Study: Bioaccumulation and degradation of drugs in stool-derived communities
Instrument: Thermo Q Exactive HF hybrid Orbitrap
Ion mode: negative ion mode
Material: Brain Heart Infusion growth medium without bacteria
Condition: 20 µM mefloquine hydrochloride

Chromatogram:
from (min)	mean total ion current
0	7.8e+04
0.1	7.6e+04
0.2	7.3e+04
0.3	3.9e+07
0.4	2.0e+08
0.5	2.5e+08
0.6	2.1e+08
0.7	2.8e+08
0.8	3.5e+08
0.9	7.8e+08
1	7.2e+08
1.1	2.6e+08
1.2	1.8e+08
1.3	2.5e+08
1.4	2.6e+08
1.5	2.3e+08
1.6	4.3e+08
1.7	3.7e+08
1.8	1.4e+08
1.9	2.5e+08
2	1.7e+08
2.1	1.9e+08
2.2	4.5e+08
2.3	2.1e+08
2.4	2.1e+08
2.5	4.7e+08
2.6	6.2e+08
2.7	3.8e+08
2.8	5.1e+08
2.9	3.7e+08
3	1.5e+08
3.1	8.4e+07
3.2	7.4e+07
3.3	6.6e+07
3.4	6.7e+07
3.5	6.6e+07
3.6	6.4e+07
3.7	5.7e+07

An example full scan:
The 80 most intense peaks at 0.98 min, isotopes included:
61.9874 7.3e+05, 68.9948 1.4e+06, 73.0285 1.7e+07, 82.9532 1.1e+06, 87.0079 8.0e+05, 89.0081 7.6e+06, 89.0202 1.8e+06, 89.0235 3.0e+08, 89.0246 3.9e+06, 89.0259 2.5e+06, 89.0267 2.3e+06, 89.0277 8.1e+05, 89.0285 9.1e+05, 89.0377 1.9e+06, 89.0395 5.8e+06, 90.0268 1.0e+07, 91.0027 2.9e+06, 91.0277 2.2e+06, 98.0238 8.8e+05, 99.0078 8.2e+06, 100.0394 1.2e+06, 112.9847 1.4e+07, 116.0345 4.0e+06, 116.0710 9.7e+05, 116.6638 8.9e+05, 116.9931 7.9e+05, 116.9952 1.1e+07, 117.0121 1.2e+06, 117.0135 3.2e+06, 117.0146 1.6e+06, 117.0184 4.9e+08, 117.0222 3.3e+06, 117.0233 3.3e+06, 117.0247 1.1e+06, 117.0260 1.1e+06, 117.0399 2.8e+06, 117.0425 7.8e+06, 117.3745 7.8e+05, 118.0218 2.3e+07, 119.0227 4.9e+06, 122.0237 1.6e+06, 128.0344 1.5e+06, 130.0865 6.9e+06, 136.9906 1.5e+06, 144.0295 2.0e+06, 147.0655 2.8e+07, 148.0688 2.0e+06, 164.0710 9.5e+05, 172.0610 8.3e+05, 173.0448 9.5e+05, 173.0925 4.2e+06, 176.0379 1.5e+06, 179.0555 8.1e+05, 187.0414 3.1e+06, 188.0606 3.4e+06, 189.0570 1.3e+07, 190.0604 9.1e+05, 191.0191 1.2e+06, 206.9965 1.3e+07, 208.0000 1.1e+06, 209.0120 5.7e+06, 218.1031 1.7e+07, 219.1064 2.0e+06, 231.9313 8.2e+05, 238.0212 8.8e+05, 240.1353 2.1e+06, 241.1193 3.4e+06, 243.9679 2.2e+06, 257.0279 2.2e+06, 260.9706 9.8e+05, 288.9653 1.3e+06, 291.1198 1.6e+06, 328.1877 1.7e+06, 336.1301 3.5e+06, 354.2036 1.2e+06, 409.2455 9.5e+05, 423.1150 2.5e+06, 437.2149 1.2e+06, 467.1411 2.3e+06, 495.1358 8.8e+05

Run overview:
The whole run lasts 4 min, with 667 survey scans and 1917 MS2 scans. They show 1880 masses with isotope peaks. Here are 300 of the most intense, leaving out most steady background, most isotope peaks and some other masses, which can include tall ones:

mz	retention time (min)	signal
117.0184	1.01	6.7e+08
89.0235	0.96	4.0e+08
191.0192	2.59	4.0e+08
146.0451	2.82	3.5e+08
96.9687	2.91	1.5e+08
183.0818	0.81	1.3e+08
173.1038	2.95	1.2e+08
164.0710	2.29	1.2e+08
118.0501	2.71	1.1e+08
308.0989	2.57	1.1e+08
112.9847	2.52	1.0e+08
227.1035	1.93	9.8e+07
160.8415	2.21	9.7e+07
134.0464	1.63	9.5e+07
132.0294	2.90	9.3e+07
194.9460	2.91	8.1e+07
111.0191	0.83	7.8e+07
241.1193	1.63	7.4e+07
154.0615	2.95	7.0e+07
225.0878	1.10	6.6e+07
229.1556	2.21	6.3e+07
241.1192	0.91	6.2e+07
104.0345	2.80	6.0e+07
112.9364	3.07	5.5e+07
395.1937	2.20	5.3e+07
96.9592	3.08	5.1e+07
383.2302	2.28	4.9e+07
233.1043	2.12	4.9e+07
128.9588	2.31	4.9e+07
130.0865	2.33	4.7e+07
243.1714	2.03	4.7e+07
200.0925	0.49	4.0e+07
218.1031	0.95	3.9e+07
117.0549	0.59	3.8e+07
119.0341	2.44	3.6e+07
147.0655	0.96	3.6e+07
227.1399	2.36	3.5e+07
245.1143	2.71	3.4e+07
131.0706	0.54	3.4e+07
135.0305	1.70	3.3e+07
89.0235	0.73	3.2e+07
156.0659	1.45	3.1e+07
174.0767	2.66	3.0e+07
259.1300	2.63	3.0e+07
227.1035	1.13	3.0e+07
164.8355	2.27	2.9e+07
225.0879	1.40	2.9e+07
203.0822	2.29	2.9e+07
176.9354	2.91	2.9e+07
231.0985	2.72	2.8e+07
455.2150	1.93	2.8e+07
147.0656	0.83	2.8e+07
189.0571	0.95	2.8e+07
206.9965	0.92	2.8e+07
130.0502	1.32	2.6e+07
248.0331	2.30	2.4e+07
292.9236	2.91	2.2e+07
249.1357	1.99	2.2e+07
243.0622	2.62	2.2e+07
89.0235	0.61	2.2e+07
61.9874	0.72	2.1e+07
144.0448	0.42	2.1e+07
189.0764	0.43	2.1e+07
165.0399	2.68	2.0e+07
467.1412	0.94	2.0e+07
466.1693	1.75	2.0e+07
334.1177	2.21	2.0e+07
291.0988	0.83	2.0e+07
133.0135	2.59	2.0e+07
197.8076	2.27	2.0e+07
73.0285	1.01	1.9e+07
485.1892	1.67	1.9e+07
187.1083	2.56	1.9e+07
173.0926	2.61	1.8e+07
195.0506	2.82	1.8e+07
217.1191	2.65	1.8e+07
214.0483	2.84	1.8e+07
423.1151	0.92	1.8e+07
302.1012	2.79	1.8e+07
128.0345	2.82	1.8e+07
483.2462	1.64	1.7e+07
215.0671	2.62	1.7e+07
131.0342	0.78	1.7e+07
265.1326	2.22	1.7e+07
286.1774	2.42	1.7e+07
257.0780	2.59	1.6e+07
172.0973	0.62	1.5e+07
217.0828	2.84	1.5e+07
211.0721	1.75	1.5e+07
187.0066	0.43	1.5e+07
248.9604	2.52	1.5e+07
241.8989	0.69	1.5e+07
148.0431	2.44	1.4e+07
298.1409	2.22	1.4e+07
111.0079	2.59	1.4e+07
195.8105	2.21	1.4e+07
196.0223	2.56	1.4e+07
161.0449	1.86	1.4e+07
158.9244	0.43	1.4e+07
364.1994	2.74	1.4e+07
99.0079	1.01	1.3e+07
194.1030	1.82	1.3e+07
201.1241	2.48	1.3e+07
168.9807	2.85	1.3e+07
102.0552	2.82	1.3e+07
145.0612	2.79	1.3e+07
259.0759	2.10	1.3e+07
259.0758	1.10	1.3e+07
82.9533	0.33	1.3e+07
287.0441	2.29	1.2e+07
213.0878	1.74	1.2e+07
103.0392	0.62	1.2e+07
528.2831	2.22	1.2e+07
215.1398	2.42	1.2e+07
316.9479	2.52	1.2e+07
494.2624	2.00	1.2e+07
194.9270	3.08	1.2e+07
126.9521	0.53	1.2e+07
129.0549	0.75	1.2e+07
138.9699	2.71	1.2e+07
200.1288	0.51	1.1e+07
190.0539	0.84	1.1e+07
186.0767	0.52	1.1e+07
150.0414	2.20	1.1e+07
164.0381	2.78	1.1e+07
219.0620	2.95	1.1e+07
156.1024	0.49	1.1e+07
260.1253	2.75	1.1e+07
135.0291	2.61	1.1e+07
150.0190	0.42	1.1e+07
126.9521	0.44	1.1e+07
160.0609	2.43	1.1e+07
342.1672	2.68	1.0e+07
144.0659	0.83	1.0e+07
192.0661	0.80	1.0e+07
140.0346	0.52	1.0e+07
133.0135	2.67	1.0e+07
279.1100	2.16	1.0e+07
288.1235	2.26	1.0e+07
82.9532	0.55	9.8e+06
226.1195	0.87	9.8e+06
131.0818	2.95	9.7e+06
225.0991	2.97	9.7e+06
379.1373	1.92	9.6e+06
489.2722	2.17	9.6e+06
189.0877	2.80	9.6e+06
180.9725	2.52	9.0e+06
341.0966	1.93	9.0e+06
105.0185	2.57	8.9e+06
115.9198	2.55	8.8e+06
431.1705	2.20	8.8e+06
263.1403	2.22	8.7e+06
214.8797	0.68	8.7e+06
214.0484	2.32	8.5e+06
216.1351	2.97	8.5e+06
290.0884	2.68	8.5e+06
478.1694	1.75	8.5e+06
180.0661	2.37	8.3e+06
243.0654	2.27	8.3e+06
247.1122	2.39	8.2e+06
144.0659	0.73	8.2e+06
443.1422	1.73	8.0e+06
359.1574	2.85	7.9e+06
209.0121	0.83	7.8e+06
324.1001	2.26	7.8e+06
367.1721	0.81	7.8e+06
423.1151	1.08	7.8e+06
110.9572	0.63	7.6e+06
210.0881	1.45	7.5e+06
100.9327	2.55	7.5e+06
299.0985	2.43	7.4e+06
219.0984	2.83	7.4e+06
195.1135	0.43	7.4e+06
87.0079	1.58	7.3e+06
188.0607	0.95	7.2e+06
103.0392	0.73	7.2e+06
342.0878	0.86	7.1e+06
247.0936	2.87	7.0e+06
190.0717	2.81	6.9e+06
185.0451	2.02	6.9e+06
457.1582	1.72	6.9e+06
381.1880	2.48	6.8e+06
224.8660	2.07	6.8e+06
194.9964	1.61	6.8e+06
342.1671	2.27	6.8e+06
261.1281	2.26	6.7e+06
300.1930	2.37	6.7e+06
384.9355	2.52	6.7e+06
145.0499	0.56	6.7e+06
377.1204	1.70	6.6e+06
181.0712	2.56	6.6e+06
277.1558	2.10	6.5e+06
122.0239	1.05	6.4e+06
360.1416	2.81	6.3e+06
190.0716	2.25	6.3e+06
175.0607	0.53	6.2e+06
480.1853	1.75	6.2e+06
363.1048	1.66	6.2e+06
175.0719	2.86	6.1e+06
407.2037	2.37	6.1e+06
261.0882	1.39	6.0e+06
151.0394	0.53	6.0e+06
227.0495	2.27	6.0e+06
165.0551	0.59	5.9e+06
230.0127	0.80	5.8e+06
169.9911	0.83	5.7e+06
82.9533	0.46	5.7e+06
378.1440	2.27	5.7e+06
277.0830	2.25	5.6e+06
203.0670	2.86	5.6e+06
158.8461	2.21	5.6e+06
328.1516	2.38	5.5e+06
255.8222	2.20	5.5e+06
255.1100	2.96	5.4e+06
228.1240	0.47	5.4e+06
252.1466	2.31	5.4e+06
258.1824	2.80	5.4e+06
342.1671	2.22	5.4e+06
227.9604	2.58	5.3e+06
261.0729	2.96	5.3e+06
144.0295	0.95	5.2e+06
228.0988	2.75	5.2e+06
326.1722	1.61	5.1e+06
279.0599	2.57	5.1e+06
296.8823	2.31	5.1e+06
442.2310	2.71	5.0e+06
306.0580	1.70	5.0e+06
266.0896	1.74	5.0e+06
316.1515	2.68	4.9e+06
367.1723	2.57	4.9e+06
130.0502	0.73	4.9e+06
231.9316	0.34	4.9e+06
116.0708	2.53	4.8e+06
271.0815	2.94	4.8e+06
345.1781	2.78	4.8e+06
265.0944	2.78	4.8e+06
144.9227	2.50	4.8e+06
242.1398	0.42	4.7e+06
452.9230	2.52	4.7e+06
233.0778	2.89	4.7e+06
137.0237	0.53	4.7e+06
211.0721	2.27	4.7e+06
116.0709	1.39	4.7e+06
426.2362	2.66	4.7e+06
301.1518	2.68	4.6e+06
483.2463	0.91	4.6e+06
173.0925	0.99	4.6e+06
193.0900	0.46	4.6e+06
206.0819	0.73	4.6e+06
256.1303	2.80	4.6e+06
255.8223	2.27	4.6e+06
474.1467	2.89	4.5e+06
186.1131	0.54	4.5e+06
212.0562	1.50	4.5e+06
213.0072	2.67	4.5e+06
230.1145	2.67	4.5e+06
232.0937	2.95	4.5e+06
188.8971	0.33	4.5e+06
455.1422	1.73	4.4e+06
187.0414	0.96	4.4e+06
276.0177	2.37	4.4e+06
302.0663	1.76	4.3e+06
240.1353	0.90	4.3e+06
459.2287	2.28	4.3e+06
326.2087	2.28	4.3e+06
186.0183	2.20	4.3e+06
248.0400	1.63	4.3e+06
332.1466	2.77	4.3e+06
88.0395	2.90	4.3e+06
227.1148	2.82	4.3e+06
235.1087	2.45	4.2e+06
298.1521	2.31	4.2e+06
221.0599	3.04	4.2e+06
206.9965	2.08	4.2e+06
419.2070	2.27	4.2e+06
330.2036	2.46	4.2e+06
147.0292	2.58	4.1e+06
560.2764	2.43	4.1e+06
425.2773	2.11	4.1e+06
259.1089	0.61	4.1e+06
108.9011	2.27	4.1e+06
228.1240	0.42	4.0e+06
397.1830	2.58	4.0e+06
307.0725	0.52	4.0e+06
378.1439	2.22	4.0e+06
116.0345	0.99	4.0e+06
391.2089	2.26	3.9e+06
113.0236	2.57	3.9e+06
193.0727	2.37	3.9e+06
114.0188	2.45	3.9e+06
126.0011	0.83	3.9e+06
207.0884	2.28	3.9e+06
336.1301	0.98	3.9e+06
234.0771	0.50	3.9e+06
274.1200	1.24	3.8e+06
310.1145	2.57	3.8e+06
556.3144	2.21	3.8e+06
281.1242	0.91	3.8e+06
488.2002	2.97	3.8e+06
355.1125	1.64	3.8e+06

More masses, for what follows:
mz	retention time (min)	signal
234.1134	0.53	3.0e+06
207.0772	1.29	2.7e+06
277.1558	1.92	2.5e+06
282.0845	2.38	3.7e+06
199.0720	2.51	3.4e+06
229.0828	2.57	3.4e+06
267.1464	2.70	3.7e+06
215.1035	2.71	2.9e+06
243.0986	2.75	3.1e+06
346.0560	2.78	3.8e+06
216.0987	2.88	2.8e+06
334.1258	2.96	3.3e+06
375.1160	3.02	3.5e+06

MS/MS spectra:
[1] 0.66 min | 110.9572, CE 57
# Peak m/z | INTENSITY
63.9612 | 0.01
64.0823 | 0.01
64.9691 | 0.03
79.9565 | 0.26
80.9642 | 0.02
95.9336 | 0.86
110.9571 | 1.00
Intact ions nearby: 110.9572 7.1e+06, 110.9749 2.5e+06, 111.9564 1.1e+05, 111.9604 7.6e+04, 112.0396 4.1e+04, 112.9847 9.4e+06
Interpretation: [M-H]- of CH4O2S2; best candidate, uncertain: (sulfanylsulfonyl)methane, CS(=O)(=O)S. (p = 0.53). Class: Sulfonyls.
Chance of each structure for CH4O2S2 [M-H]-:
  (sulfanylsulfonyl)methane, CS(=O)(=O)S, p=53%
  sulfinosulfanylmethane, CSS(=O)O, p=14%
  not listed, p=33%

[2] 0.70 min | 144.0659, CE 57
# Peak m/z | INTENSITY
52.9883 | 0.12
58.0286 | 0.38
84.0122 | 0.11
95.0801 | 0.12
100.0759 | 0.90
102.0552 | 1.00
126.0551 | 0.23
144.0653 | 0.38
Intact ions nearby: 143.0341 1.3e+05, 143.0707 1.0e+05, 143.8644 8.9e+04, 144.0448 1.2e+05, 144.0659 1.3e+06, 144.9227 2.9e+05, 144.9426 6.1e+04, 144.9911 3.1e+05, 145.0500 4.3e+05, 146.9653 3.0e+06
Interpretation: [M-H]- of C6H11NO3, probably 4-acetamidobutanoate, CC(=O)NCCCC(=O)O. (p = 0.88).
Chance of each structure for C6H11NO3 [M-H]-:
  4-acetamidobutanoate, CC(=O)NCCCC(=O)O, p=88%
  not listed, p=12%
Peak formulas, by exact mass:
  58.0286 C2H4NO- (C4H6O2 lost)
  100.0759 C5H10NO- (CO2 lost)
  102.0552 C4H8NO2- (C2H2O lost)
  126.0551 C6H8NO2- (H2O lost)
  144.0653 precursor

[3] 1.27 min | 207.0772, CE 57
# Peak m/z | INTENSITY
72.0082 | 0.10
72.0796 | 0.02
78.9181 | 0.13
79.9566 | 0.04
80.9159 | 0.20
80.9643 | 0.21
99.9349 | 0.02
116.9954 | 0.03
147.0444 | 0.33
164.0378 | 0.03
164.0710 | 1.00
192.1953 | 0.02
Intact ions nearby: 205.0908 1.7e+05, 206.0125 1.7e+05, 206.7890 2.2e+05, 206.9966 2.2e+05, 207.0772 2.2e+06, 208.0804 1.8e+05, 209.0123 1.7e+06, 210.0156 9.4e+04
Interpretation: [M-H]- of C10H12N2O3, probably N-carbamoylphenylalanine, NC(=O)NC(Cc1ccccc1)C(=O)O. (p = 0.77).
Chance of each structure for C10H12N2O3 [M-H]-:
  N-carbamoylphenylalanine, NC(=O)NC(Cc1ccccc1)C(=O)O, p=77%
  not listed, p=23%
Peak formulas, by exact mass:
  72.0082 C2H2NO2-
  147.0444 C9H7O2- (piece *C(Cc1ccccc1)C(=O)O)
  164.0710 C9H10NO2- (HNCO lost)

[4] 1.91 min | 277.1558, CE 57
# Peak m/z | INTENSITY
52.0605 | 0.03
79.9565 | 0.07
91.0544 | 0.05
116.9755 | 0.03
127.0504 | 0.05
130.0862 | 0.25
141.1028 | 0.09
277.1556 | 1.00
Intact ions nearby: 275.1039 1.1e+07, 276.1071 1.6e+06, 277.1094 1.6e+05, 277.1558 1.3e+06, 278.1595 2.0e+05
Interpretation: [M-H]- of C15H22N2O3; a weak lead is H-Phe-Leu-OH, CC(C)CC(NC(=O)C(N)Cc1ccccc1)C(=O)O or something close to it. (p = 0.58). Class: Carboxylic acids and derivatives.
Chance of each structure for C15H22N2O3 [M-H]-:
  H-Phe-Leu-OH, CC(C)CC(NC(=O)C(N)Cc1ccccc1)C(=O)O, p=15%
  Phenylalanylisoleucine, CCC(C)C(NC(=O)C(N)Cc1ccccc1)C(=O)O, p=13%
  not listed, p=72%
Peak formulas, by exact mass:
  91.0544 C7H7-
  127.0504 C5H7N2O2-
  130.0862 C6H12NO2-
  141.1028 C7H13N2O-
  277.1556 precursor

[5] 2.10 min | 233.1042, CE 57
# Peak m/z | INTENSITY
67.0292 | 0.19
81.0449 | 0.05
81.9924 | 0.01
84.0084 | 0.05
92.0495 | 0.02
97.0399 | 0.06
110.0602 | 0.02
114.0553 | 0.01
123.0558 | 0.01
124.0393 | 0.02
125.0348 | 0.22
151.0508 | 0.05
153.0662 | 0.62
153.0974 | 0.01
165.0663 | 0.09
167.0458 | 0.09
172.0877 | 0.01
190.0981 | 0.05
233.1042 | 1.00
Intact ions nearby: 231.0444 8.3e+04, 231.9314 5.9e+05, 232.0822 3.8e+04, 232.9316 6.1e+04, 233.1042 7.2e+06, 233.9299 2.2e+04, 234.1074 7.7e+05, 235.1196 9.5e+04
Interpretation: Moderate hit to Cyclo(his-pro), O=C1NC(Cc2cnc[nH]2)C(=O)N2CCCC12; C11H14N4O2 as [M-H]-. The formula is firmer than the structure.
Peak formulas, by exact mass:
  67.0292 C3H3N2-
  81.0449 C4H5N2-
  84.0084 C3H2NO2-
  97.0399 C4H5N2O-
  125.0348 C5H5N2O2-
  151.0508 C7H7N2O2- (C4H6N2 lost)
  153.0662 C7H9N2O2- (C4H4N2 lost)
  165.0663 C8H9N2O2- (C3H4N2 lost)
  190.0981 C10H12N3O- (HNCO lost)
  233.1042 precursor

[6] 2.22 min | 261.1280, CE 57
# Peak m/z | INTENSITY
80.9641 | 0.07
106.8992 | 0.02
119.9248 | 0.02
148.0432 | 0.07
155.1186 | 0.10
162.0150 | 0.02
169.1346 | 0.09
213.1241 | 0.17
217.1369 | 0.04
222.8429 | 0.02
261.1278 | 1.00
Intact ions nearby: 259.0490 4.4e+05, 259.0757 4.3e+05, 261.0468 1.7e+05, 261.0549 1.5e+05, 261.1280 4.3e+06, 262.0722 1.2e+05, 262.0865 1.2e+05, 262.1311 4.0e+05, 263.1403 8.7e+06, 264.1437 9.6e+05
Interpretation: [M-H]- of C11H22N2O3S; a weak lead is Leu-met, CSCCC(NC(=O)C(N)CC(C)C)C(=O)O or something close to it. (p = 0.54).
Chance of each structure for C11H22N2O3S [M-H]-:
  H-Ile-Met-OH, CCC(C)C(N)C(=O)NC(CCSC)C(=O)O, p=18%
  Leu-met, CSCCC(NC(=O)C(N)CC(C)C)C(=O)O, p=18%
  not listed, p=64%
Peak formulas, by exact mass:
  80.9641 HO3S-
  148.0432 C5H10NO2S-
  155.1186 C8H15N2O-
  169.1346 C9H17N2O- (C2H4O2S lost)
  213.1241 C10H17N2O3- (CH4S lost)
  217.1369 C10H21N2OS- (CO2 lost)
  261.1278 precursor

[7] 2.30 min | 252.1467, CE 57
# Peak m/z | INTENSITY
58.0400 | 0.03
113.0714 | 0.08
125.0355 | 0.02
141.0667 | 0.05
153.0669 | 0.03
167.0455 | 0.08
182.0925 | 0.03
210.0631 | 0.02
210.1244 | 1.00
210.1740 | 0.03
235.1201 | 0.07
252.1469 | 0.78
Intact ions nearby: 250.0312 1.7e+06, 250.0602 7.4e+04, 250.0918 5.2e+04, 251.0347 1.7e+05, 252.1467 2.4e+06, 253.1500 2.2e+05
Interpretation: [M-H]- of C11H19N5O2; a weak lead is Verpacamide A, NC(N)=NCCCC1NC(=O)C2CCCN2C1=O or something close to it. (p = 0.62).
Peak formulas, by exact mass:
  113.0714 C5H9N2O-
  141.0667 C6H9N2O2-
  210.1244 C10H16N3O2- (CH2N2 lost)
  235.1201 C11H15N4O2- (NH3 lost)
  252.1469 precursor

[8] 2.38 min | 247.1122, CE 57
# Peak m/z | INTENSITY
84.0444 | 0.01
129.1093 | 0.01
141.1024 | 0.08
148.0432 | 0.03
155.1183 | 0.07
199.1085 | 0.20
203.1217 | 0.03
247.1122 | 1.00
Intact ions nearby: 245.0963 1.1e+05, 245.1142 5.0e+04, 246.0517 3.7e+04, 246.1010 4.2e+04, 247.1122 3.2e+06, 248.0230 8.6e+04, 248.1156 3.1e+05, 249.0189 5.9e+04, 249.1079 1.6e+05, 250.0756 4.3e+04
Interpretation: [M-H]- of C10H20N2O3S; probably CSCCC(NC(=O)C(N)C(C)C)C(=O)O or a near isomer. (p = 0.84).
Peak formulas, by exact mass:
  84.0444 C4H6NO-
  141.1024 C7H13N2O-
  148.0432 C5H10NO2S- (C5H9NO lost)
  155.1183 C8H15N2O- (C2H4O2S lost)
  199.1085 C9H15N2O3- (CH4S lost)
  203.1217 C9H19N2OS- (CO2 lost)
  247.1122 precursor

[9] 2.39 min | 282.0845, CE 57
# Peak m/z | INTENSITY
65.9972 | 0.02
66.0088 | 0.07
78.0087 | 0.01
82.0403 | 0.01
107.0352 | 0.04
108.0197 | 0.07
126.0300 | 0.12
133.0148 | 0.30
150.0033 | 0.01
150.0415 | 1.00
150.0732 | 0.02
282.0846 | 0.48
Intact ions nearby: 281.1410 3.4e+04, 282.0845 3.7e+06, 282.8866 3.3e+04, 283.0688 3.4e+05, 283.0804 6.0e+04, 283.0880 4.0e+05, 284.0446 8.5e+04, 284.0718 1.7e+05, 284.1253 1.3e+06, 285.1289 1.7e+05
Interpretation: [M-H]-, C10H13N5O5, Nc1nc(=O)c2ncn(C3OC(CO)C(O)C3O)c2[nH]1, Guanosine [level 2].
Peak formulas, by exact mass:
  108.0197 C4H2N3O-
  126.0300 C4H4N3O2-
  150.0415 C5H4N5O- (piece *n1cnc2c(=O)nc(N)[nH]c21)
  282.0846 precursor

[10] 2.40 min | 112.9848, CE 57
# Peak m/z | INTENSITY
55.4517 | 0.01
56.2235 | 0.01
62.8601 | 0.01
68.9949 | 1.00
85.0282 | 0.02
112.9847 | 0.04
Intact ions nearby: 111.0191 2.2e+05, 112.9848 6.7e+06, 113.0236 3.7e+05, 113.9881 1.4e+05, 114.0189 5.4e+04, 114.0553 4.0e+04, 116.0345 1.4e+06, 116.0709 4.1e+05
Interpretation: [M-H]- of C2HF3O2, probably Trifluoroacetic acid, O=C(O)C(F)(F)F. (p = 0.82).
Chance of each structure for C2HF3O2 [M-H]-:
  Trifluoroacetic acid, O=C(O)C(F)(F)F, p=82%
  not listed, p=18%
Peak formulas, by exact mass:
  68.9949 CF3- (CO2 lost)
  112.9847 precursor

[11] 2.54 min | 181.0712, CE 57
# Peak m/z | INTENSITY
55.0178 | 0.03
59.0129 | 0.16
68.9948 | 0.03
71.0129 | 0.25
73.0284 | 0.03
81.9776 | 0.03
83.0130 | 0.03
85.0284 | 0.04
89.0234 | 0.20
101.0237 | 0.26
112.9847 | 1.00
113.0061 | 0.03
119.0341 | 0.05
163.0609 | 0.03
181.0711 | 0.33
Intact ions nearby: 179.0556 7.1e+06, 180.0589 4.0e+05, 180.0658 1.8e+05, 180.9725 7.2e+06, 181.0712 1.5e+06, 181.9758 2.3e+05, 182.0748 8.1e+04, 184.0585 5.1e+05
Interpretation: [M-H]- of C6H14O6; probably Mannitol, OCC(O)C(O)C(O)C(O)CO or a near isomer. The spectrum may be mixed.

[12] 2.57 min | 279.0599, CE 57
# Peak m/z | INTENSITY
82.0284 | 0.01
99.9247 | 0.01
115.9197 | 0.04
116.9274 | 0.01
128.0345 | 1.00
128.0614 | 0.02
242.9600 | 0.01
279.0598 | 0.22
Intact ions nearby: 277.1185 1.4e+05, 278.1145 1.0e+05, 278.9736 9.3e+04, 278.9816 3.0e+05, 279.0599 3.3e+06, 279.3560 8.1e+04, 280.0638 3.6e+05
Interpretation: [M+Na-2H]- of C10H14N2O6; a weak lead is PyroGlu-Glu, O=C(O)CCC(NC(=O)C1CCC(=O)N1)C(=O)O or something close to it. Another ion of the same compound would help confirm this. (p = 0.65).
Peak formulas, by exact mass:
  128.0345 C5H6NO3-
  279.0598 precursor

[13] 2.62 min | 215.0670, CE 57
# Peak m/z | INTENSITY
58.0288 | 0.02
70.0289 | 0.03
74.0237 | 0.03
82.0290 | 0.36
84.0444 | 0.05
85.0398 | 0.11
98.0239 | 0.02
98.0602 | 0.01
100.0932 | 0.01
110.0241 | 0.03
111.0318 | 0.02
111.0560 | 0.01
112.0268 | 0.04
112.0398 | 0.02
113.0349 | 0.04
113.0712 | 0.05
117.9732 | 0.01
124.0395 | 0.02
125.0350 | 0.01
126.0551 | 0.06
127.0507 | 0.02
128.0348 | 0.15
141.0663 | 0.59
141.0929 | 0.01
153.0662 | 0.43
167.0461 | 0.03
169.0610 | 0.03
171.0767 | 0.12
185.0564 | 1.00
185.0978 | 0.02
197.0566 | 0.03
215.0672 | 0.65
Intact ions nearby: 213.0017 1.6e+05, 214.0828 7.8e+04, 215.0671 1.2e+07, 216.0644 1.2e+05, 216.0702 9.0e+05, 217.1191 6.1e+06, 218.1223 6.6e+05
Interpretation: [M-H]- of C8H12N2O5; probably O=C1CCC(C(=O)NC(CO)C(=O)O)N1 or a near isomer. (p = 0.72).
Peak formulas, by exact mass:
  82.0290 C4H4NO-
  84.0444 C4H6NO-
  85.0398 C3H5N2O-
  113.0349 C4H5N2O2-
  113.0712 C5H9N2O-
  126.0551 C6H8NO2- (C2H3NO3 lost)
  128.0348 C5H6NO3- (C3H5NO2 lost)
  141.0663 C6H9N2O2- (C2H2O3 lost)
  153.0662 C7H9N2O2- (CH2O3 lost)
  171.0767 C7H11N2O3- (CO2 lost)
  185.0564 C7H9N2O4- (CH2O lost)
  215.0672 precursor

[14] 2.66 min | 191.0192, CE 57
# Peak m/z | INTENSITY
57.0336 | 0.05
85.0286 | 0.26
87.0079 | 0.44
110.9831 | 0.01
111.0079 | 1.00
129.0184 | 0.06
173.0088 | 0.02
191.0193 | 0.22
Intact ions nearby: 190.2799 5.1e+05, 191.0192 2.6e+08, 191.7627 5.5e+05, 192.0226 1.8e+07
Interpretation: Putatively Citric acid (C6H8O7, [M-H]-): O=C(O)CC(O)(CC(=O)O)C(=O)O.
Peak formulas, by exact mass:
  57.0336 C3H5O-
  85.0286 C4H5O2-
  87.0079 C3H3O3-
  111.0079 C5H3O3- (CH4O4 lost)
  129.0184 C5H5O4- (CH2O3 lost)
  173.0088 C6H5O6- (H2O lost)
  191.0193 precursor

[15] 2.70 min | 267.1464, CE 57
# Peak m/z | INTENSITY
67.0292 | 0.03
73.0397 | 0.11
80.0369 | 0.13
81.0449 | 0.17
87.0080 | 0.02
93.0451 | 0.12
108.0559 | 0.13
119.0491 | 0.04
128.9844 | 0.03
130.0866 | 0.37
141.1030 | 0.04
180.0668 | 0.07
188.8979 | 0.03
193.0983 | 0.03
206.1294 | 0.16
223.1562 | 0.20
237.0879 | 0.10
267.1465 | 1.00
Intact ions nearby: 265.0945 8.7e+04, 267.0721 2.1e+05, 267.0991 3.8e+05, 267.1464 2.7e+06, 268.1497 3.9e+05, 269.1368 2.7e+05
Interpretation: [M-H]- of C12H20N4O3; a weak lead is Histidinyl-Leucine, CC(C)CC(NC(=O)C(N)Cc1c[nH]cn1)C(=O)O or something close to it. (p = 0.58).
Chance of each structure for C12H20N4O3 [M-H]-:
  Histidinyl-Leucine, CC(C)CC(NC(=O)C(N)Cc1c[nH]cn1)C(=O)O, p=26%
  Histidinyl-Isoleucine, CCC(C)C(NC(=O)C(N)Cc1c[nH]cn1)C(=O)O, p=16%
  not listed, p=58%
Peak formulas, by exact mass:
  67.0292 C3H3N2-
  73.0397 C2H5N2O-
  81.0449 C4H5N2-
  87.0080 C3H3O3-
  93.0451 C5H5N2-
  108.0559 C5H6N3-
  119.0491 C8H7O-
  130.0866 C6H12NO2-
  141.1030 C7H13N2O-
  180.0668 C9H10NO3- (C3H9N3 lost)
  193.0983 C10H13N2O2- (C2H6N2O lost)
  206.1294 C11H16N3O- (CH3NO2 lost)
  223.1562 C11H19N4O- (CO2 lost)
  267.1465 precursor

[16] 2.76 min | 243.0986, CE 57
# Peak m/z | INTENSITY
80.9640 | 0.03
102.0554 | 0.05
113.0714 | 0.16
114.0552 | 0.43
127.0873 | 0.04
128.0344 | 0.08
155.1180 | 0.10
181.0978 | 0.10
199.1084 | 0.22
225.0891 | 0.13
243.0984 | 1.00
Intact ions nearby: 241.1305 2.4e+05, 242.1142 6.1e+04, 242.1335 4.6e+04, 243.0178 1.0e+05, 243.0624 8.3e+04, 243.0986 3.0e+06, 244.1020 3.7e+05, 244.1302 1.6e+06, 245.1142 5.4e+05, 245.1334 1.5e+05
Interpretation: [M-H]- of C10H16N2O5; a weak lead is Prolylglutamic acid, O=C(O)CCC(NC(=O)C1CCCN1)C(=O)O or something close to it. (p = 0.60).
Peak formulas, by exact mass:
  102.0554 C4H8NO2-
  113.0714 C5H9N2O-
  114.0552 C5H8NO2-
  127.0873 C6H11N2O-
  128.0344 C5H6NO3-
  155.1180 C8H15N2O- (C2O4 lost)
  181.0978 C9H13N2O2- (CH2O3 lost)
  199.1084 C9H15N2O3- (CO2 lost)
  243.0984 precursor

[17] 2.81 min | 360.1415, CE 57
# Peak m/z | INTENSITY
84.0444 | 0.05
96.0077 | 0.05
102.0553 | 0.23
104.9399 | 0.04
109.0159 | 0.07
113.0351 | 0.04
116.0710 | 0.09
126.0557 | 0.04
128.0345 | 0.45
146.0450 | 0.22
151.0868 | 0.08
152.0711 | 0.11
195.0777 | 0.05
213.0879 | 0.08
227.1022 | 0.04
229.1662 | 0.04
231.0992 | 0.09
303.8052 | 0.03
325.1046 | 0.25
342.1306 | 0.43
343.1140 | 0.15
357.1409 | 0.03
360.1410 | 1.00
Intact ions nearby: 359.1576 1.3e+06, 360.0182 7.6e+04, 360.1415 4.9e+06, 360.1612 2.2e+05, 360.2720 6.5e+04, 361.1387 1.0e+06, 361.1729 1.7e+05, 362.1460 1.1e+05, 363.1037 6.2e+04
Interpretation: [M-H]- of C14H23N3O8; probably Asp-Val-Glu, CC(C)C(NC(=O)C(N)CC(=O)O)C(=O)NC(CCC(=O)O)C(=O)O or a near isomer. (p = 0.70).
Peak formulas, by exact mass:
  84.0444 C4H6NO-
  96.0077 C4H2NO2-
  102.0553 C4H8NO2-
  113.0351 C4H5N2O2-
  116.0710 C5H10NO2-
  126.0557 C6H8NO2-
  128.0345 C5H6NO3-
  146.0450 C5H8NO4-
  151.0868 C8H11N2O-
  152.0711 C8H10NO2-
  195.0777 C9H11N2O3-
  213.0879 C9H13N2O4-
  227.1022 C10H15N2O4-
  325.1046 C14H17N2O7- (H2O + NH3 lost)
  342.1306 C14H20N3O7- (H2O lost)
  343.1140 C14H19N2O8- (NH3 lost)
  360.1410 precursor

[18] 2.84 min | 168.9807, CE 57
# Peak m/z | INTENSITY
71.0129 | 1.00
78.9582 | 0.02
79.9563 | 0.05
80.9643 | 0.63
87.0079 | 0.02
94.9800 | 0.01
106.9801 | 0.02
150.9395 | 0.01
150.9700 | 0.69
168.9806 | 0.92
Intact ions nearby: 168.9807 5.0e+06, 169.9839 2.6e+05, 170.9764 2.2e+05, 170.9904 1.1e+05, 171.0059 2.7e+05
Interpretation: [M-H]- of C3H6O6S, probably 3-sulfolactic acid, O=C(O)C(O)CS(=O)(=O)O. (p = 0.77).
Chance of each structure for C3H6O6S [M-H]-:
  3-sulfolactic acid, O=C(O)C(O)CS(=O)(=O)O, p=77%
  not listed, p=23%
Peak formulas, by exact mass:
  71.0129 C3H3O2- (H2O4S lost)
  80.9643 HO3S- (C3H4O3 lost)
  150.9700 C3H3O5S- (H2O lost)
  168.9806 precursor

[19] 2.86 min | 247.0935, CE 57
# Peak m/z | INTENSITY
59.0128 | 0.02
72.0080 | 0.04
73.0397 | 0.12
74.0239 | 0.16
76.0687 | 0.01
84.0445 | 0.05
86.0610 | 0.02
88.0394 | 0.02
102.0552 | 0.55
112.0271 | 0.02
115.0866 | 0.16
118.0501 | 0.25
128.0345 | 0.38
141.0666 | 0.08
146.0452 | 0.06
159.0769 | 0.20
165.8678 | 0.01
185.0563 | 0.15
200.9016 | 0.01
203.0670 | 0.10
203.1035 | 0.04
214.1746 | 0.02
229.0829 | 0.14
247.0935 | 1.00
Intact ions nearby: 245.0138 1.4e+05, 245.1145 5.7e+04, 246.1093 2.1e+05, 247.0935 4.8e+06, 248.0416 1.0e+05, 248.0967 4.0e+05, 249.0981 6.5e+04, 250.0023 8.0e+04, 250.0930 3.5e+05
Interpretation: [M-H]- of C9H16N2O6; a weak lead is Thr-Glu, CC(O)C(N)C(=O)NC(CCC(=O)O)C(=O)O or something close to it. (p = 0.66).
Peak formulas, by exact mass:
  72.0080 C2H2NO2-
  73.0397 C2H5N2O-
  74.0239 C2H4NO2-
  84.0445 C4H6NO-
  102.0552 C4H8NO2-
  115.0866 C5H11N2O-
  118.0501 C4H8NO3-
  128.0345 C5H6NO3-
  141.0666 C6H9N2O2-
  146.0452 C5H8NO4-
  159.0769 C6H11N2O3- (C3H4O3 lost)
  185.0563 C7H9N2O4- (C2H6O2 lost)
  203.0670 C7H11N2O5- (C2H4O lost)
  203.1035 C8H15N2O4- (CO2 lost)
  229.0829 C9H13N2O5- (H2O lost)
  247.0935 precursor

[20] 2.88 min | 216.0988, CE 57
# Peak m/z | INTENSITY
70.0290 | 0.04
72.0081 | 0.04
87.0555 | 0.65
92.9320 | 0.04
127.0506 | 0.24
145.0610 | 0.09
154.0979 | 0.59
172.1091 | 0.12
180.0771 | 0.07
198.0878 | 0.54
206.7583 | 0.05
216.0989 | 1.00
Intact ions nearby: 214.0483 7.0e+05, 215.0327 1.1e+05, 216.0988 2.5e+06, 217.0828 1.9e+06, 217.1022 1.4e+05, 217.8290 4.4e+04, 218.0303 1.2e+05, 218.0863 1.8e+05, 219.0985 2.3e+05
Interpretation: [M-H]-, C8H15N3O4, CC(N)C(=O)NC(CCC(N)=O)C(=O)O, Alanyl-l-glutamine [level 2].
Peak formulas, by exact mass:
  87.0555 C3H7N2O-
  127.0506 C5H7N2O2- (C3H7NO2 lost)
  145.0610 C5H9N2O3- (C3H5NO lost)
  154.0979 C7H12N3O- (CH2O3 lost)
  172.1091 C7H14N3O2- (CO2 lost)
  180.0771 C8H10N3O2- (2 H2O lost)
  198.0878 C8H12N3O3- (H2O lost)
  216.0989 precursor

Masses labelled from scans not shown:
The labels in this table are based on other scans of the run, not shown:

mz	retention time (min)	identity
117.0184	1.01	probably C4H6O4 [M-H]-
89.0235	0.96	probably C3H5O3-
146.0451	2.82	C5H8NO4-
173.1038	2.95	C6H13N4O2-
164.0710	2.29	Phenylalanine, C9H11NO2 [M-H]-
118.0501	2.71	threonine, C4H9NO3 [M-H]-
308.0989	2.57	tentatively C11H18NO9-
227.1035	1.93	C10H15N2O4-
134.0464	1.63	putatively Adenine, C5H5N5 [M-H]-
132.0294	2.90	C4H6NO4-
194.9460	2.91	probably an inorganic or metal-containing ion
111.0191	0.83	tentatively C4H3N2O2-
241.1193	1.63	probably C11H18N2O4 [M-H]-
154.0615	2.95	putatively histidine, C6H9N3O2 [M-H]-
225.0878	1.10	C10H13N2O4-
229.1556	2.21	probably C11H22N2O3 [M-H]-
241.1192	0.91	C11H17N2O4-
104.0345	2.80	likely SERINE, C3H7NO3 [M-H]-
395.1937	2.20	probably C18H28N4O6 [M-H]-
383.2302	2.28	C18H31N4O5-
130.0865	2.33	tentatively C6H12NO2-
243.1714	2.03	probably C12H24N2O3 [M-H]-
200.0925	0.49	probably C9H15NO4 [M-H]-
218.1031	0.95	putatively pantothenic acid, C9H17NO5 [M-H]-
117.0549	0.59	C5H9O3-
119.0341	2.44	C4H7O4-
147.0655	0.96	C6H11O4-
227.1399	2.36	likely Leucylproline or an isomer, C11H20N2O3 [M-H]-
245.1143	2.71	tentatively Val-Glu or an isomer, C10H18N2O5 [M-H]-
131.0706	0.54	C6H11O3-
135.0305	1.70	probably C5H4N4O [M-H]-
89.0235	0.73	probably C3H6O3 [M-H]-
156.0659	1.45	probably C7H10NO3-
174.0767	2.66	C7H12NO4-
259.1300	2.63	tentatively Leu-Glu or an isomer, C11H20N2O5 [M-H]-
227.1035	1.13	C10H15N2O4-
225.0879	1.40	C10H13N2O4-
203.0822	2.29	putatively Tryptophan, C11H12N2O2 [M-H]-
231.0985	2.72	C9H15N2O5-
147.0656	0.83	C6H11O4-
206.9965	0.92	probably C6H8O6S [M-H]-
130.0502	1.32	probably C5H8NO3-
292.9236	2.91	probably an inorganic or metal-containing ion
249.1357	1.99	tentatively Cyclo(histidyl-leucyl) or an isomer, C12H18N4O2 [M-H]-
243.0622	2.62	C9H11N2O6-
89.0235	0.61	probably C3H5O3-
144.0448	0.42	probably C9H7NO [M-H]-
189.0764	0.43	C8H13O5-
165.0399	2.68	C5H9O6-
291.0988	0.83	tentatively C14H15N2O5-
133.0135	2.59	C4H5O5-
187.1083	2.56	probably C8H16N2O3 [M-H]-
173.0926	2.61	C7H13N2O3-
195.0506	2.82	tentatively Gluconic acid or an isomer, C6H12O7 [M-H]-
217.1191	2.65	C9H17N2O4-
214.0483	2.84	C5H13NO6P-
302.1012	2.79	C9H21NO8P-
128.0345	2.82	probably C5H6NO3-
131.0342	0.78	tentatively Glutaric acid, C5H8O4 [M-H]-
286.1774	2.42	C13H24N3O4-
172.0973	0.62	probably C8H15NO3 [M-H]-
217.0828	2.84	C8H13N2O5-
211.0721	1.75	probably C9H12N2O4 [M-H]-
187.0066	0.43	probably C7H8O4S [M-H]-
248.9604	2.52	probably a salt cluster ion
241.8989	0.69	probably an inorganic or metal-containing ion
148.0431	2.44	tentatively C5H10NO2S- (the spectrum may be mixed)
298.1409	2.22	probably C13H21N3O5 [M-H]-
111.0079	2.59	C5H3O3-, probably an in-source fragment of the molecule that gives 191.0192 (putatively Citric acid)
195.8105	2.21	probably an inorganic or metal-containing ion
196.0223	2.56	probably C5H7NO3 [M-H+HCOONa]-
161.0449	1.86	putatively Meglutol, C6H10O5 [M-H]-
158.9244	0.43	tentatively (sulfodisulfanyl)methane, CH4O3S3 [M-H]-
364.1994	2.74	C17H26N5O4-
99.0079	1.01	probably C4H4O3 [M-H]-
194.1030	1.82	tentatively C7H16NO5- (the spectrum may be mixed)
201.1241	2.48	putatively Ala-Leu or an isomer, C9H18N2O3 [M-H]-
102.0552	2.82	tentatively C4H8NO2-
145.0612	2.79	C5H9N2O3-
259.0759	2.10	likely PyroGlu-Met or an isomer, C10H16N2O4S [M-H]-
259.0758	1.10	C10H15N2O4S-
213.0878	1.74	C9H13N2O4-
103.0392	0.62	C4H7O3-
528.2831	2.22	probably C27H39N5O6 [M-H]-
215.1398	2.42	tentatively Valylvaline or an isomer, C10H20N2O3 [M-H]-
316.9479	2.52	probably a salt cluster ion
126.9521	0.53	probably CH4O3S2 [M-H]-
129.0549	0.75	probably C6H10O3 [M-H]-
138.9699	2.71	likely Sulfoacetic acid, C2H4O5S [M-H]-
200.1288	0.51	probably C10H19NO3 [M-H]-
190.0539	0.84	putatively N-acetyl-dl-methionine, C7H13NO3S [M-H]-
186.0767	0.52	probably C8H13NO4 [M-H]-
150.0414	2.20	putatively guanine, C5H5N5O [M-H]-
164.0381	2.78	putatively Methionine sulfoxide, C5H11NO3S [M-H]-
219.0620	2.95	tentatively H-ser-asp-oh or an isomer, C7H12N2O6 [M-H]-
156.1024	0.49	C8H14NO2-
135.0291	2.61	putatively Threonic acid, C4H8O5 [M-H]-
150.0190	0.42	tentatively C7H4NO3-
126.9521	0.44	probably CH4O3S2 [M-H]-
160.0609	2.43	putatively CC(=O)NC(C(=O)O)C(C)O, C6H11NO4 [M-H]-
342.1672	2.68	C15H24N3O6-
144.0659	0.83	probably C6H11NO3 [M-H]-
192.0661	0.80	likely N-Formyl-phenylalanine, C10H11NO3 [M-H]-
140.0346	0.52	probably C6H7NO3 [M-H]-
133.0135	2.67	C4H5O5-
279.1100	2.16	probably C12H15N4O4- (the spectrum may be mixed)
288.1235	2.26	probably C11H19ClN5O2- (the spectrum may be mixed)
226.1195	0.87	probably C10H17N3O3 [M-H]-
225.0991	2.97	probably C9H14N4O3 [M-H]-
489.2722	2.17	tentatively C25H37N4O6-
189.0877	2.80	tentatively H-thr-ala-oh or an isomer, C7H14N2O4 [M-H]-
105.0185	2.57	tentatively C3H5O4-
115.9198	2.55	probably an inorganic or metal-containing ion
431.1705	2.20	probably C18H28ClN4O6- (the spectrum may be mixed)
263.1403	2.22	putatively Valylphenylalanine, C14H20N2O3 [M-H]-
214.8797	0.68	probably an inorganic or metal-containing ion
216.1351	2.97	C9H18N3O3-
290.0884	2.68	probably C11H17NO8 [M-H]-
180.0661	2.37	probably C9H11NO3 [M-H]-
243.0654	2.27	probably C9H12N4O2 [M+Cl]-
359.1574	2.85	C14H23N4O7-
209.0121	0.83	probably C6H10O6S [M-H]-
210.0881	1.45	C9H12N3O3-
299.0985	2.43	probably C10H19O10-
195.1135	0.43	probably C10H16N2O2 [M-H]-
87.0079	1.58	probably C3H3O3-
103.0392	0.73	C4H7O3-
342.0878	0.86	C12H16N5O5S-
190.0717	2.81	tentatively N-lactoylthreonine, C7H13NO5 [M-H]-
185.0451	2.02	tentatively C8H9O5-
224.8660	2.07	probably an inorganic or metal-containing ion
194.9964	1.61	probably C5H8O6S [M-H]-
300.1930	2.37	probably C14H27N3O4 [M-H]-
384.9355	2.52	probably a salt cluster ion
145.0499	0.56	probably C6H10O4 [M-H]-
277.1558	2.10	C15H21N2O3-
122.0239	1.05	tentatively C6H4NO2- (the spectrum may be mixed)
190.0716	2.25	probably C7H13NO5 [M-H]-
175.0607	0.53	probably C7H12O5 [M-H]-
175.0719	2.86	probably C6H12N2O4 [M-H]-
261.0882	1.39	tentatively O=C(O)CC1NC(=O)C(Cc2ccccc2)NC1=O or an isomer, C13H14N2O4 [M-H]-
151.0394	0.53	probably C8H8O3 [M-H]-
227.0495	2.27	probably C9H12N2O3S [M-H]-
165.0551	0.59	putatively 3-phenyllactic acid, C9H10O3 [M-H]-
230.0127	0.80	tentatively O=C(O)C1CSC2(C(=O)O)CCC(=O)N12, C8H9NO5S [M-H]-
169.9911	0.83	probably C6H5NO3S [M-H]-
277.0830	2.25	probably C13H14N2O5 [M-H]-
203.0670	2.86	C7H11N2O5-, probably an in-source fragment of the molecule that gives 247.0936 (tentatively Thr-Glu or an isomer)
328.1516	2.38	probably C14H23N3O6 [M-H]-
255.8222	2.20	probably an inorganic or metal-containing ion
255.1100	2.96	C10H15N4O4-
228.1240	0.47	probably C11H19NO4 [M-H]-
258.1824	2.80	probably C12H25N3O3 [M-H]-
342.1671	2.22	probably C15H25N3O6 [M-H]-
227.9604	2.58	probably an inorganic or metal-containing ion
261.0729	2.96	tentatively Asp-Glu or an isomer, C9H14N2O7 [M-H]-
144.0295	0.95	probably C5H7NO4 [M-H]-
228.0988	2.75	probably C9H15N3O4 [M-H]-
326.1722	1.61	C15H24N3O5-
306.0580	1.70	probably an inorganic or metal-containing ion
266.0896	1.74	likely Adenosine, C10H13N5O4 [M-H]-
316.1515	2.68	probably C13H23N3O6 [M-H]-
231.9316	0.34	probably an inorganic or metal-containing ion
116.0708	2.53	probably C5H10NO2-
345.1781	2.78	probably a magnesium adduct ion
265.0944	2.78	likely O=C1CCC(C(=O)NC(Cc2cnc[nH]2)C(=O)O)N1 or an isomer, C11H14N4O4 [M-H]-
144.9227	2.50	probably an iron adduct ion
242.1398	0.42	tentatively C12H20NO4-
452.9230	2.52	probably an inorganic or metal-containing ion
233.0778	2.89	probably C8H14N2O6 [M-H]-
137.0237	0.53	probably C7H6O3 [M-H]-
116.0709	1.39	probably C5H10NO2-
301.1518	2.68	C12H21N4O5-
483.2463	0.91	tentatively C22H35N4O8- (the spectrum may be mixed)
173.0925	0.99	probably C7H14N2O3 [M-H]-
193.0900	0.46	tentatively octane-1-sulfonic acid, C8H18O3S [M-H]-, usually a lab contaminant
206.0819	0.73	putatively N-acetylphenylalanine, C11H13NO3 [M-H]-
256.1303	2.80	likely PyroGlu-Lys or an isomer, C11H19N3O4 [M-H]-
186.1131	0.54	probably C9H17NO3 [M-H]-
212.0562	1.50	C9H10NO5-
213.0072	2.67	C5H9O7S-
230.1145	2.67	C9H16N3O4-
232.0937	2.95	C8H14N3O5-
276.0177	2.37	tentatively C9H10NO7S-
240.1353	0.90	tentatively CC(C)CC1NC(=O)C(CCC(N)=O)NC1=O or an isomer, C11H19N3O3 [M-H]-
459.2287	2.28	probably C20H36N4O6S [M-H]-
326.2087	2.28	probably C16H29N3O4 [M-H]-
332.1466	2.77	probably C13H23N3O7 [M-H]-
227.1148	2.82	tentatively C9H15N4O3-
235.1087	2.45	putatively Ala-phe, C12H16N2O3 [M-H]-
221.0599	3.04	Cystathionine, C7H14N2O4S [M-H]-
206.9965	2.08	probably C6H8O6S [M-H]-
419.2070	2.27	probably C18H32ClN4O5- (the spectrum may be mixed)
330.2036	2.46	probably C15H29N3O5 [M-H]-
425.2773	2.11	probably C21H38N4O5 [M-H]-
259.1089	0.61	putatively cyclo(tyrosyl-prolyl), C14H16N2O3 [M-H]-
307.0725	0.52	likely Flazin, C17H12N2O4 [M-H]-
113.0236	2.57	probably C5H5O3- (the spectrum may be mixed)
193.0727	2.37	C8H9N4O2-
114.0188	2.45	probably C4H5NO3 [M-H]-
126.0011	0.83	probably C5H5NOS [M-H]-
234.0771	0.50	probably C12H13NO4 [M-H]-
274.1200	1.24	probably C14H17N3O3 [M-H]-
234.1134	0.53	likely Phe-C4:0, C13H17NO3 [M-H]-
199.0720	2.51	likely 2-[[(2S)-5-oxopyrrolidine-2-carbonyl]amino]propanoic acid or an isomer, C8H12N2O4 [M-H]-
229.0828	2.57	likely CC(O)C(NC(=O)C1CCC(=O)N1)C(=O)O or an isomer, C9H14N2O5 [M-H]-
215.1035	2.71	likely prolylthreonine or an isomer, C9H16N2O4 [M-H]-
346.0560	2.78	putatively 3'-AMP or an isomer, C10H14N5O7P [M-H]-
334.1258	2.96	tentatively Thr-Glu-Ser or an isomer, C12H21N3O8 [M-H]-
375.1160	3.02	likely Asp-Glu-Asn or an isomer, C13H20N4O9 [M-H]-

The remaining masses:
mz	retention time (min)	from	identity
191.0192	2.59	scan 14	putatively Citric acid, C6H8O7 [M-H]-
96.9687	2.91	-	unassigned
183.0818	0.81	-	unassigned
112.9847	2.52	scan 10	likely Trifluoroacetic acid, C2HF3O2 [M-H]-, usually a lab contaminant
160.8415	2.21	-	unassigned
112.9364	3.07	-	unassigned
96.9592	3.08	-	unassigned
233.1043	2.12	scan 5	tentatively Cyclo(his-pro) or an isomer, C11H14N4O2 [M-H]-
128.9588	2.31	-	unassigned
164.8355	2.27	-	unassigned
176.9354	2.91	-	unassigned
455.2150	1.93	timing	probably [2M-H]- of the molecule that gives 227.1035 (C10H16N2O4)
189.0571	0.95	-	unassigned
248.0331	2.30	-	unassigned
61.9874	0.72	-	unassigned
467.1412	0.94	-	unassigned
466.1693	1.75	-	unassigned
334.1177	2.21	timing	probably [M+Cl]- of the molecule that gives 298.1409 (C13H21N3O5)
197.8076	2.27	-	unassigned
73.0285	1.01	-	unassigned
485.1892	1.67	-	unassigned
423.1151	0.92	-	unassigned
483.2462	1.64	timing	probably [2M-H]- of the molecule that gives 241.1193 (C11H18N2O4)
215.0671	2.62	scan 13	likely O=C1CCC(C(=O)NC(CO)C(=O)O)N1 or an isomer, C8H12N2O5 [M-H]-
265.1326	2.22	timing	probably [M+Cl]- of the molecule that gives 229.1556 (C11H22N2O3)
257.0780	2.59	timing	probably [M-H]- of the molecule that gives 279.0599 (tentatively PyroGlu-Glu or an isomer)
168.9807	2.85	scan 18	likely 3-sulfolactic acid, C3H6O6S [M-H]-
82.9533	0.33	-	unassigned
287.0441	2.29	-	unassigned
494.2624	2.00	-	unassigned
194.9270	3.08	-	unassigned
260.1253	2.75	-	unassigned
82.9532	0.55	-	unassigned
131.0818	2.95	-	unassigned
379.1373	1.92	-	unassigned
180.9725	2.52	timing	probably [M-H+HCOONa]- of the molecule that gives 112.9847 (likely Trifluoroacetic acid), usually a lab contaminant
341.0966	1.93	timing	probably [M+CF3COO]- of the molecule that gives 227.1035 (C10H16N2O4)
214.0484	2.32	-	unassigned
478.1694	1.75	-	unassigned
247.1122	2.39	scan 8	likely CSCCC(NC(=O)C(N)C(C)C)C(=O)O or an isomer, C10H20N2O3S [M-H]-
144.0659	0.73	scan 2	likely 4-acetamidobutanoate, C6H11NO3 [M-H]-
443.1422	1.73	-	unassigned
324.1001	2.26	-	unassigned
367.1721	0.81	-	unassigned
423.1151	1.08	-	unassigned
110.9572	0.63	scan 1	tentatively (sulfanylsulfonyl)methane, CH4O2S2 [M-H]-
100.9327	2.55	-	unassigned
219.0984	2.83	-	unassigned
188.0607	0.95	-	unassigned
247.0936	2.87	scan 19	tentatively Thr-Glu or an isomer, C9H16N2O6 [M-H]-
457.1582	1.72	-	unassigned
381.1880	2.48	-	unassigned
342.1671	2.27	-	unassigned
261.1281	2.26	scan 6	tentatively Leu-met or an isomer, C11H22N2O3S [M-H]-
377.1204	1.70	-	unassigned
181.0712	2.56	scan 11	likely Mannitol or an isomer, C6H14O6 [M-H]- (the spectrum may be mixed)
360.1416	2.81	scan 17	likely Asp-Val-Glu or an isomer, C14H23N3O8 [M-H]-
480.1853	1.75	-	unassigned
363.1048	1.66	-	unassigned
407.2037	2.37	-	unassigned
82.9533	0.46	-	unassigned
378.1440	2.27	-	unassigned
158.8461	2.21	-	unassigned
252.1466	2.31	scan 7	tentatively Verpacamide A or an isomer, C11H19N5O2 [M-H]-
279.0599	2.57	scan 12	tentatively PyroGlu-Glu or an isomer, C10H14N2O6 [M+Na-2H]-
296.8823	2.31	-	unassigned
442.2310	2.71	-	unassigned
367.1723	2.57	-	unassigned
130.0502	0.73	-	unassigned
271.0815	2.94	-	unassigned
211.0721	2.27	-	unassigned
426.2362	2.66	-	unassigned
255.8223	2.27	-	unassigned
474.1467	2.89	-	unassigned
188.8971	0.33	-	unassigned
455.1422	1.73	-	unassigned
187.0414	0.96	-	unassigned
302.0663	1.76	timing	probably [M+Cl]- of the molecule that gives 266.0896 (likely Adenosine)
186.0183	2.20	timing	probably [M+Cl]- of the molecule that gives 150.0414 (putatively guanine)
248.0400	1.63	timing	probably [M+CF3COO]- of the molecule that gives 134.0464 (putatively Adenine)
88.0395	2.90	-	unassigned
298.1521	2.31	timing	probably [M+HCOO]- of the molecule that gives 252.1466 (tentatively Verpacamide A or an isomer)
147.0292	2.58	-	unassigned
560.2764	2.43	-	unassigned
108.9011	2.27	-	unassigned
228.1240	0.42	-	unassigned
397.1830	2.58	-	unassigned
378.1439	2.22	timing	probably [M+Cl]- of the molecule that gives 342.1671 (C15H25N3O6)
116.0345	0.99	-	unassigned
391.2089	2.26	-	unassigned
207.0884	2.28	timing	probably [M-H]- of the molecule that gives 243.0654 (C9H12N4O2)
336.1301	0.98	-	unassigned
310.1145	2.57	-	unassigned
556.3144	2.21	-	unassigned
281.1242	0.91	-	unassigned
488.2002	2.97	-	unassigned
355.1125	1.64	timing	probably [M+CF3COO]- of the molecule that gives 241.1193 (C11H18N2O4)
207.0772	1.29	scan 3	likely N-carbamoylphenylalanine, C10H12N2O3 [M-H]-
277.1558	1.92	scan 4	tentatively H-Phe-Leu-OH or an isomer, C15H22N2O3 [M-H]-
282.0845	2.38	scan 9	putatively Guanosine, C10H13N5O5 [M-H]-
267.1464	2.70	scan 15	tentatively Histidinyl-Leucine or an isomer, C12H20N4O3 [M-H]-
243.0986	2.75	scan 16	tentatively Prolylglutamic acid or an isomer, C10H16N2O5 [M-H]-
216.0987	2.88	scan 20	putatively Alanyl-l-glutamine, C8H15N3O4 [M-H]-

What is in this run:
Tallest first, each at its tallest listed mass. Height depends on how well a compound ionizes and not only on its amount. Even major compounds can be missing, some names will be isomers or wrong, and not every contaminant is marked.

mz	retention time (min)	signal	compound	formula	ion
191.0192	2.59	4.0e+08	putatively Citric acid	C6H8O7	[M-H]-
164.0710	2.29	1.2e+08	Phenylalanine	C9H11NO2	[M-H]-
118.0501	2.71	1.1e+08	threonine	C4H9NO3	[M-H]-
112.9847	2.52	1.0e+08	likely Trifluoroacetic acid, usually a lab contaminant	C2HF3O2	[M-H]-
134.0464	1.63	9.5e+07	putatively Adenine	C5H5N5	[M-H]-
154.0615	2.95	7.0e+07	putatively histidine	C6H9N3O2	[M-H]-
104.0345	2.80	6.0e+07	likely SERINE	C3H7NO3	[M-H]-
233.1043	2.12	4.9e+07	tentatively Cyclo(his-pro) or an isomer	C11H14N4O2	[M-H]-
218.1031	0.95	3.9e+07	putatively pantothenic acid	C9H17NO5	[M-H]-
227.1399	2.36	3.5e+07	likely Leucylproline or an isomer	C11H20N2O3	[M-H]-
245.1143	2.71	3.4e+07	tentatively Val-Glu or an isomer	C10H18N2O5	[M-H]-
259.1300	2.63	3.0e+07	tentatively Leu-Glu or an isomer	C11H20N2O5	[M-H]-
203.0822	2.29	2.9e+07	putatively Tryptophan	C11H12N2O2	[M-H]-
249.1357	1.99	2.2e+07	tentatively Cyclo(histidyl-leucyl) or an isomer	C12H18N4O2	[M-H]-
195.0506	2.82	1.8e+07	tentatively Gluconic acid or an isomer	C6H12O7	[M-H]-
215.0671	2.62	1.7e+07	likely O=C1CCC(C(=O)NC(CO)C(=O)O)N1 or an isomer	C8H12N2O5	[M-H]-
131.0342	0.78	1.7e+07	tentatively Glutaric acid	C5H8O4	[M-H]-
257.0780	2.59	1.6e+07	tentatively PyroGlu-Glu or an isomer	C10H14N2O6	probably [M-H]-
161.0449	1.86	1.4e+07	putatively Meglutol	C6H10O5	[M-H]-
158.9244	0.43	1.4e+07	tentatively (sulfodisulfanyl)methane	CH4O3S3	[M-H]-
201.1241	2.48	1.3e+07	putatively Ala-Leu or an isomer	C9H18N2O3	[M-H]-
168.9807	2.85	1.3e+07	likely 3-sulfolactic acid	C3H6O6S	[M-H]-
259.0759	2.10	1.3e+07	likely PyroGlu-Met or an isomer	C10H16N2O4S	[M-H]-
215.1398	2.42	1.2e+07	tentatively Valylvaline or an isomer	C10H20N2O3	[M-H]-
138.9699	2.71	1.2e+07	likely Sulfoacetic acid	C2H4O5S	[M-H]-
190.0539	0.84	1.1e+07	putatively N-acetyl-dl-methionine	C7H13NO3S	[M-H]-
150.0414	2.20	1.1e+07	putatively guanine	C5H5N5O	[M-H]-
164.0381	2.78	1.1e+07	putatively Methionine sulfoxide	C5H11NO3S	[M-H]-
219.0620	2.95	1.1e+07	tentatively H-ser-asp-oh or an isomer	C7H12N2O6	[M-H]-
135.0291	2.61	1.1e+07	putatively Threonic acid	C4H8O5	[M-H]-
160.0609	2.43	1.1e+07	putatively CC(=O)NC(C(=O)O)C(C)O	C6H11NO4	[M-H]-
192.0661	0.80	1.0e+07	likely N-Formyl-phenylalanine	C10H11NO3	[M-H]-
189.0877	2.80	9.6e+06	tentatively H-thr-ala-oh or an isomer	C7H14N2O4	[M-H]-
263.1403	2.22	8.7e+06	putatively Valylphenylalanine	C14H20N2O3	[M-H]-
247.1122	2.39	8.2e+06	likely CSCCC(NC(=O)C(N)C(C)C)C(=O)O or an isomer	C10H20N2O3S	[M-H]-
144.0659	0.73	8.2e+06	likely 4-acetamidobutanoate	C6H11NO3	[M-H]-
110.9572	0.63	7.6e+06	tentatively (sulfanylsulfonyl)methane	CH4O2S2	[M-H]-
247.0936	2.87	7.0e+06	tentatively Thr-Glu or an isomer	C9H16N2O6	[M-H]-
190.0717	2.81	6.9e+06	tentatively N-lactoylthreonine	C7H13NO5	[M-H]-
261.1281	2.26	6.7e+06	tentatively Leu-met or an isomer	C11H22N2O3S	[M-H]-
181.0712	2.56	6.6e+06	likely Mannitol or an isomer (the spectrum may be mixed)	C6H14O6	[M-H]-
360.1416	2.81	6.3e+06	likely Asp-Val-Glu or an isomer	C14H23N3O8	[M-H]-
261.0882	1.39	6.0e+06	tentatively O=C(O)CC1NC(=O)C(Cc2ccccc2)NC1=O or an isomer	C13H14N2O4	[M-H]-
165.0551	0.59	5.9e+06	putatively 3-phenyllactic acid	C9H10O3	[M-H]-
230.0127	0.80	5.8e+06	tentatively O=C(O)C1CSC2(C(=O)O)CCC(=O)N12	C8H9NO5S	[M-H]-
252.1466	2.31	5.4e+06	tentatively Verpacamide A or an isomer	C11H19N5O2	[M-H]-
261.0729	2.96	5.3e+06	tentatively Asp-Glu or an isomer	C9H14N2O7	[M-H]-
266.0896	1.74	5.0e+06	likely Adenosine	C10H13N5O4	[M-H]-
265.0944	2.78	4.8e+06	likely O=C1CCC(C(=O)NC(Cc2cnc[nH]2)C(=O)O)N1 or an isomer	C11H14N4O4	[M-H]-
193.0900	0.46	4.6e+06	tentatively octane-1-sulfonic acid, usually a lab contaminant	C8H18O3S	[M-H]-
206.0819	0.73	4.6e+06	putatively N-acetylphenylalanine	C11H13NO3	[M-H]-
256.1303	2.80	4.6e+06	likely PyroGlu-Lys or an isomer	C11H19N3O4	[M-H]-
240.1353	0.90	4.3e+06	tentatively CC(C)CC1NC(=O)C(CCC(N)=O)NC1=O or an isomer	C11H19N3O3	[M-H]-
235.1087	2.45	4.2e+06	putatively Ala-phe	C12H16N2O3	[M-H]-
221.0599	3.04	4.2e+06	Cystathionine	C7H14N2O4S	[M-H]-
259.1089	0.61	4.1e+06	putatively cyclo(tyrosyl-prolyl)	C14H16N2O3	[M-H]-
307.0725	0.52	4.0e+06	likely Flazin	C17H12N2O4	[M-H]-
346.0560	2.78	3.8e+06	putatively 3'-AMP or an isomer	C10H14N5O7P	[M-H]-
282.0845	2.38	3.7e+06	putatively Guanosine	C10H13N5O5	[M-H]-
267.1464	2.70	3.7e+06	tentatively Histidinyl-Leucine or an isomer	C12H20N4O3	[M-H]-
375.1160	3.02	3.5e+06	likely Asp-Glu-Asn or an isomer	C13H20N4O9	[M-H]-
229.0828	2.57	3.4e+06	likely CC(O)C(NC(=O)C1CCC(=O)N1)C(=O)O or an isomer	C9H14N2O5	[M-H]-
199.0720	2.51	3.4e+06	likely 2-[[(2S)-5-oxopyrrolidine-2-carbonyl]amino]propanoic acid or an isomer	C8H12N2O4	[M-H]-
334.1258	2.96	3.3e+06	tentatively Thr-Glu-Ser or an isomer	C12H21N3O8	[M-H]-
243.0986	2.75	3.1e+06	tentatively Prolylglutamic acid or an isomer	C10H16N2O5	[M-H]-
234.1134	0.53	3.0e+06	likely Phe-C4:0	C13H17NO3	[M-H]-
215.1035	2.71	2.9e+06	likely prolylthreonine or an isomer	C9H16N2O4	[M-H]-
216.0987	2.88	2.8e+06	putatively Alanyl-l-glutamine	C8H15N3O4	[M-H]-
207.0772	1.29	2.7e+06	likely N-carbamoylphenylalanine	C10H12N2O3	[M-H]-
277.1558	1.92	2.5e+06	tentatively H-Phe-Leu-OH or an isomer	C15H22N2O3	[M-H]-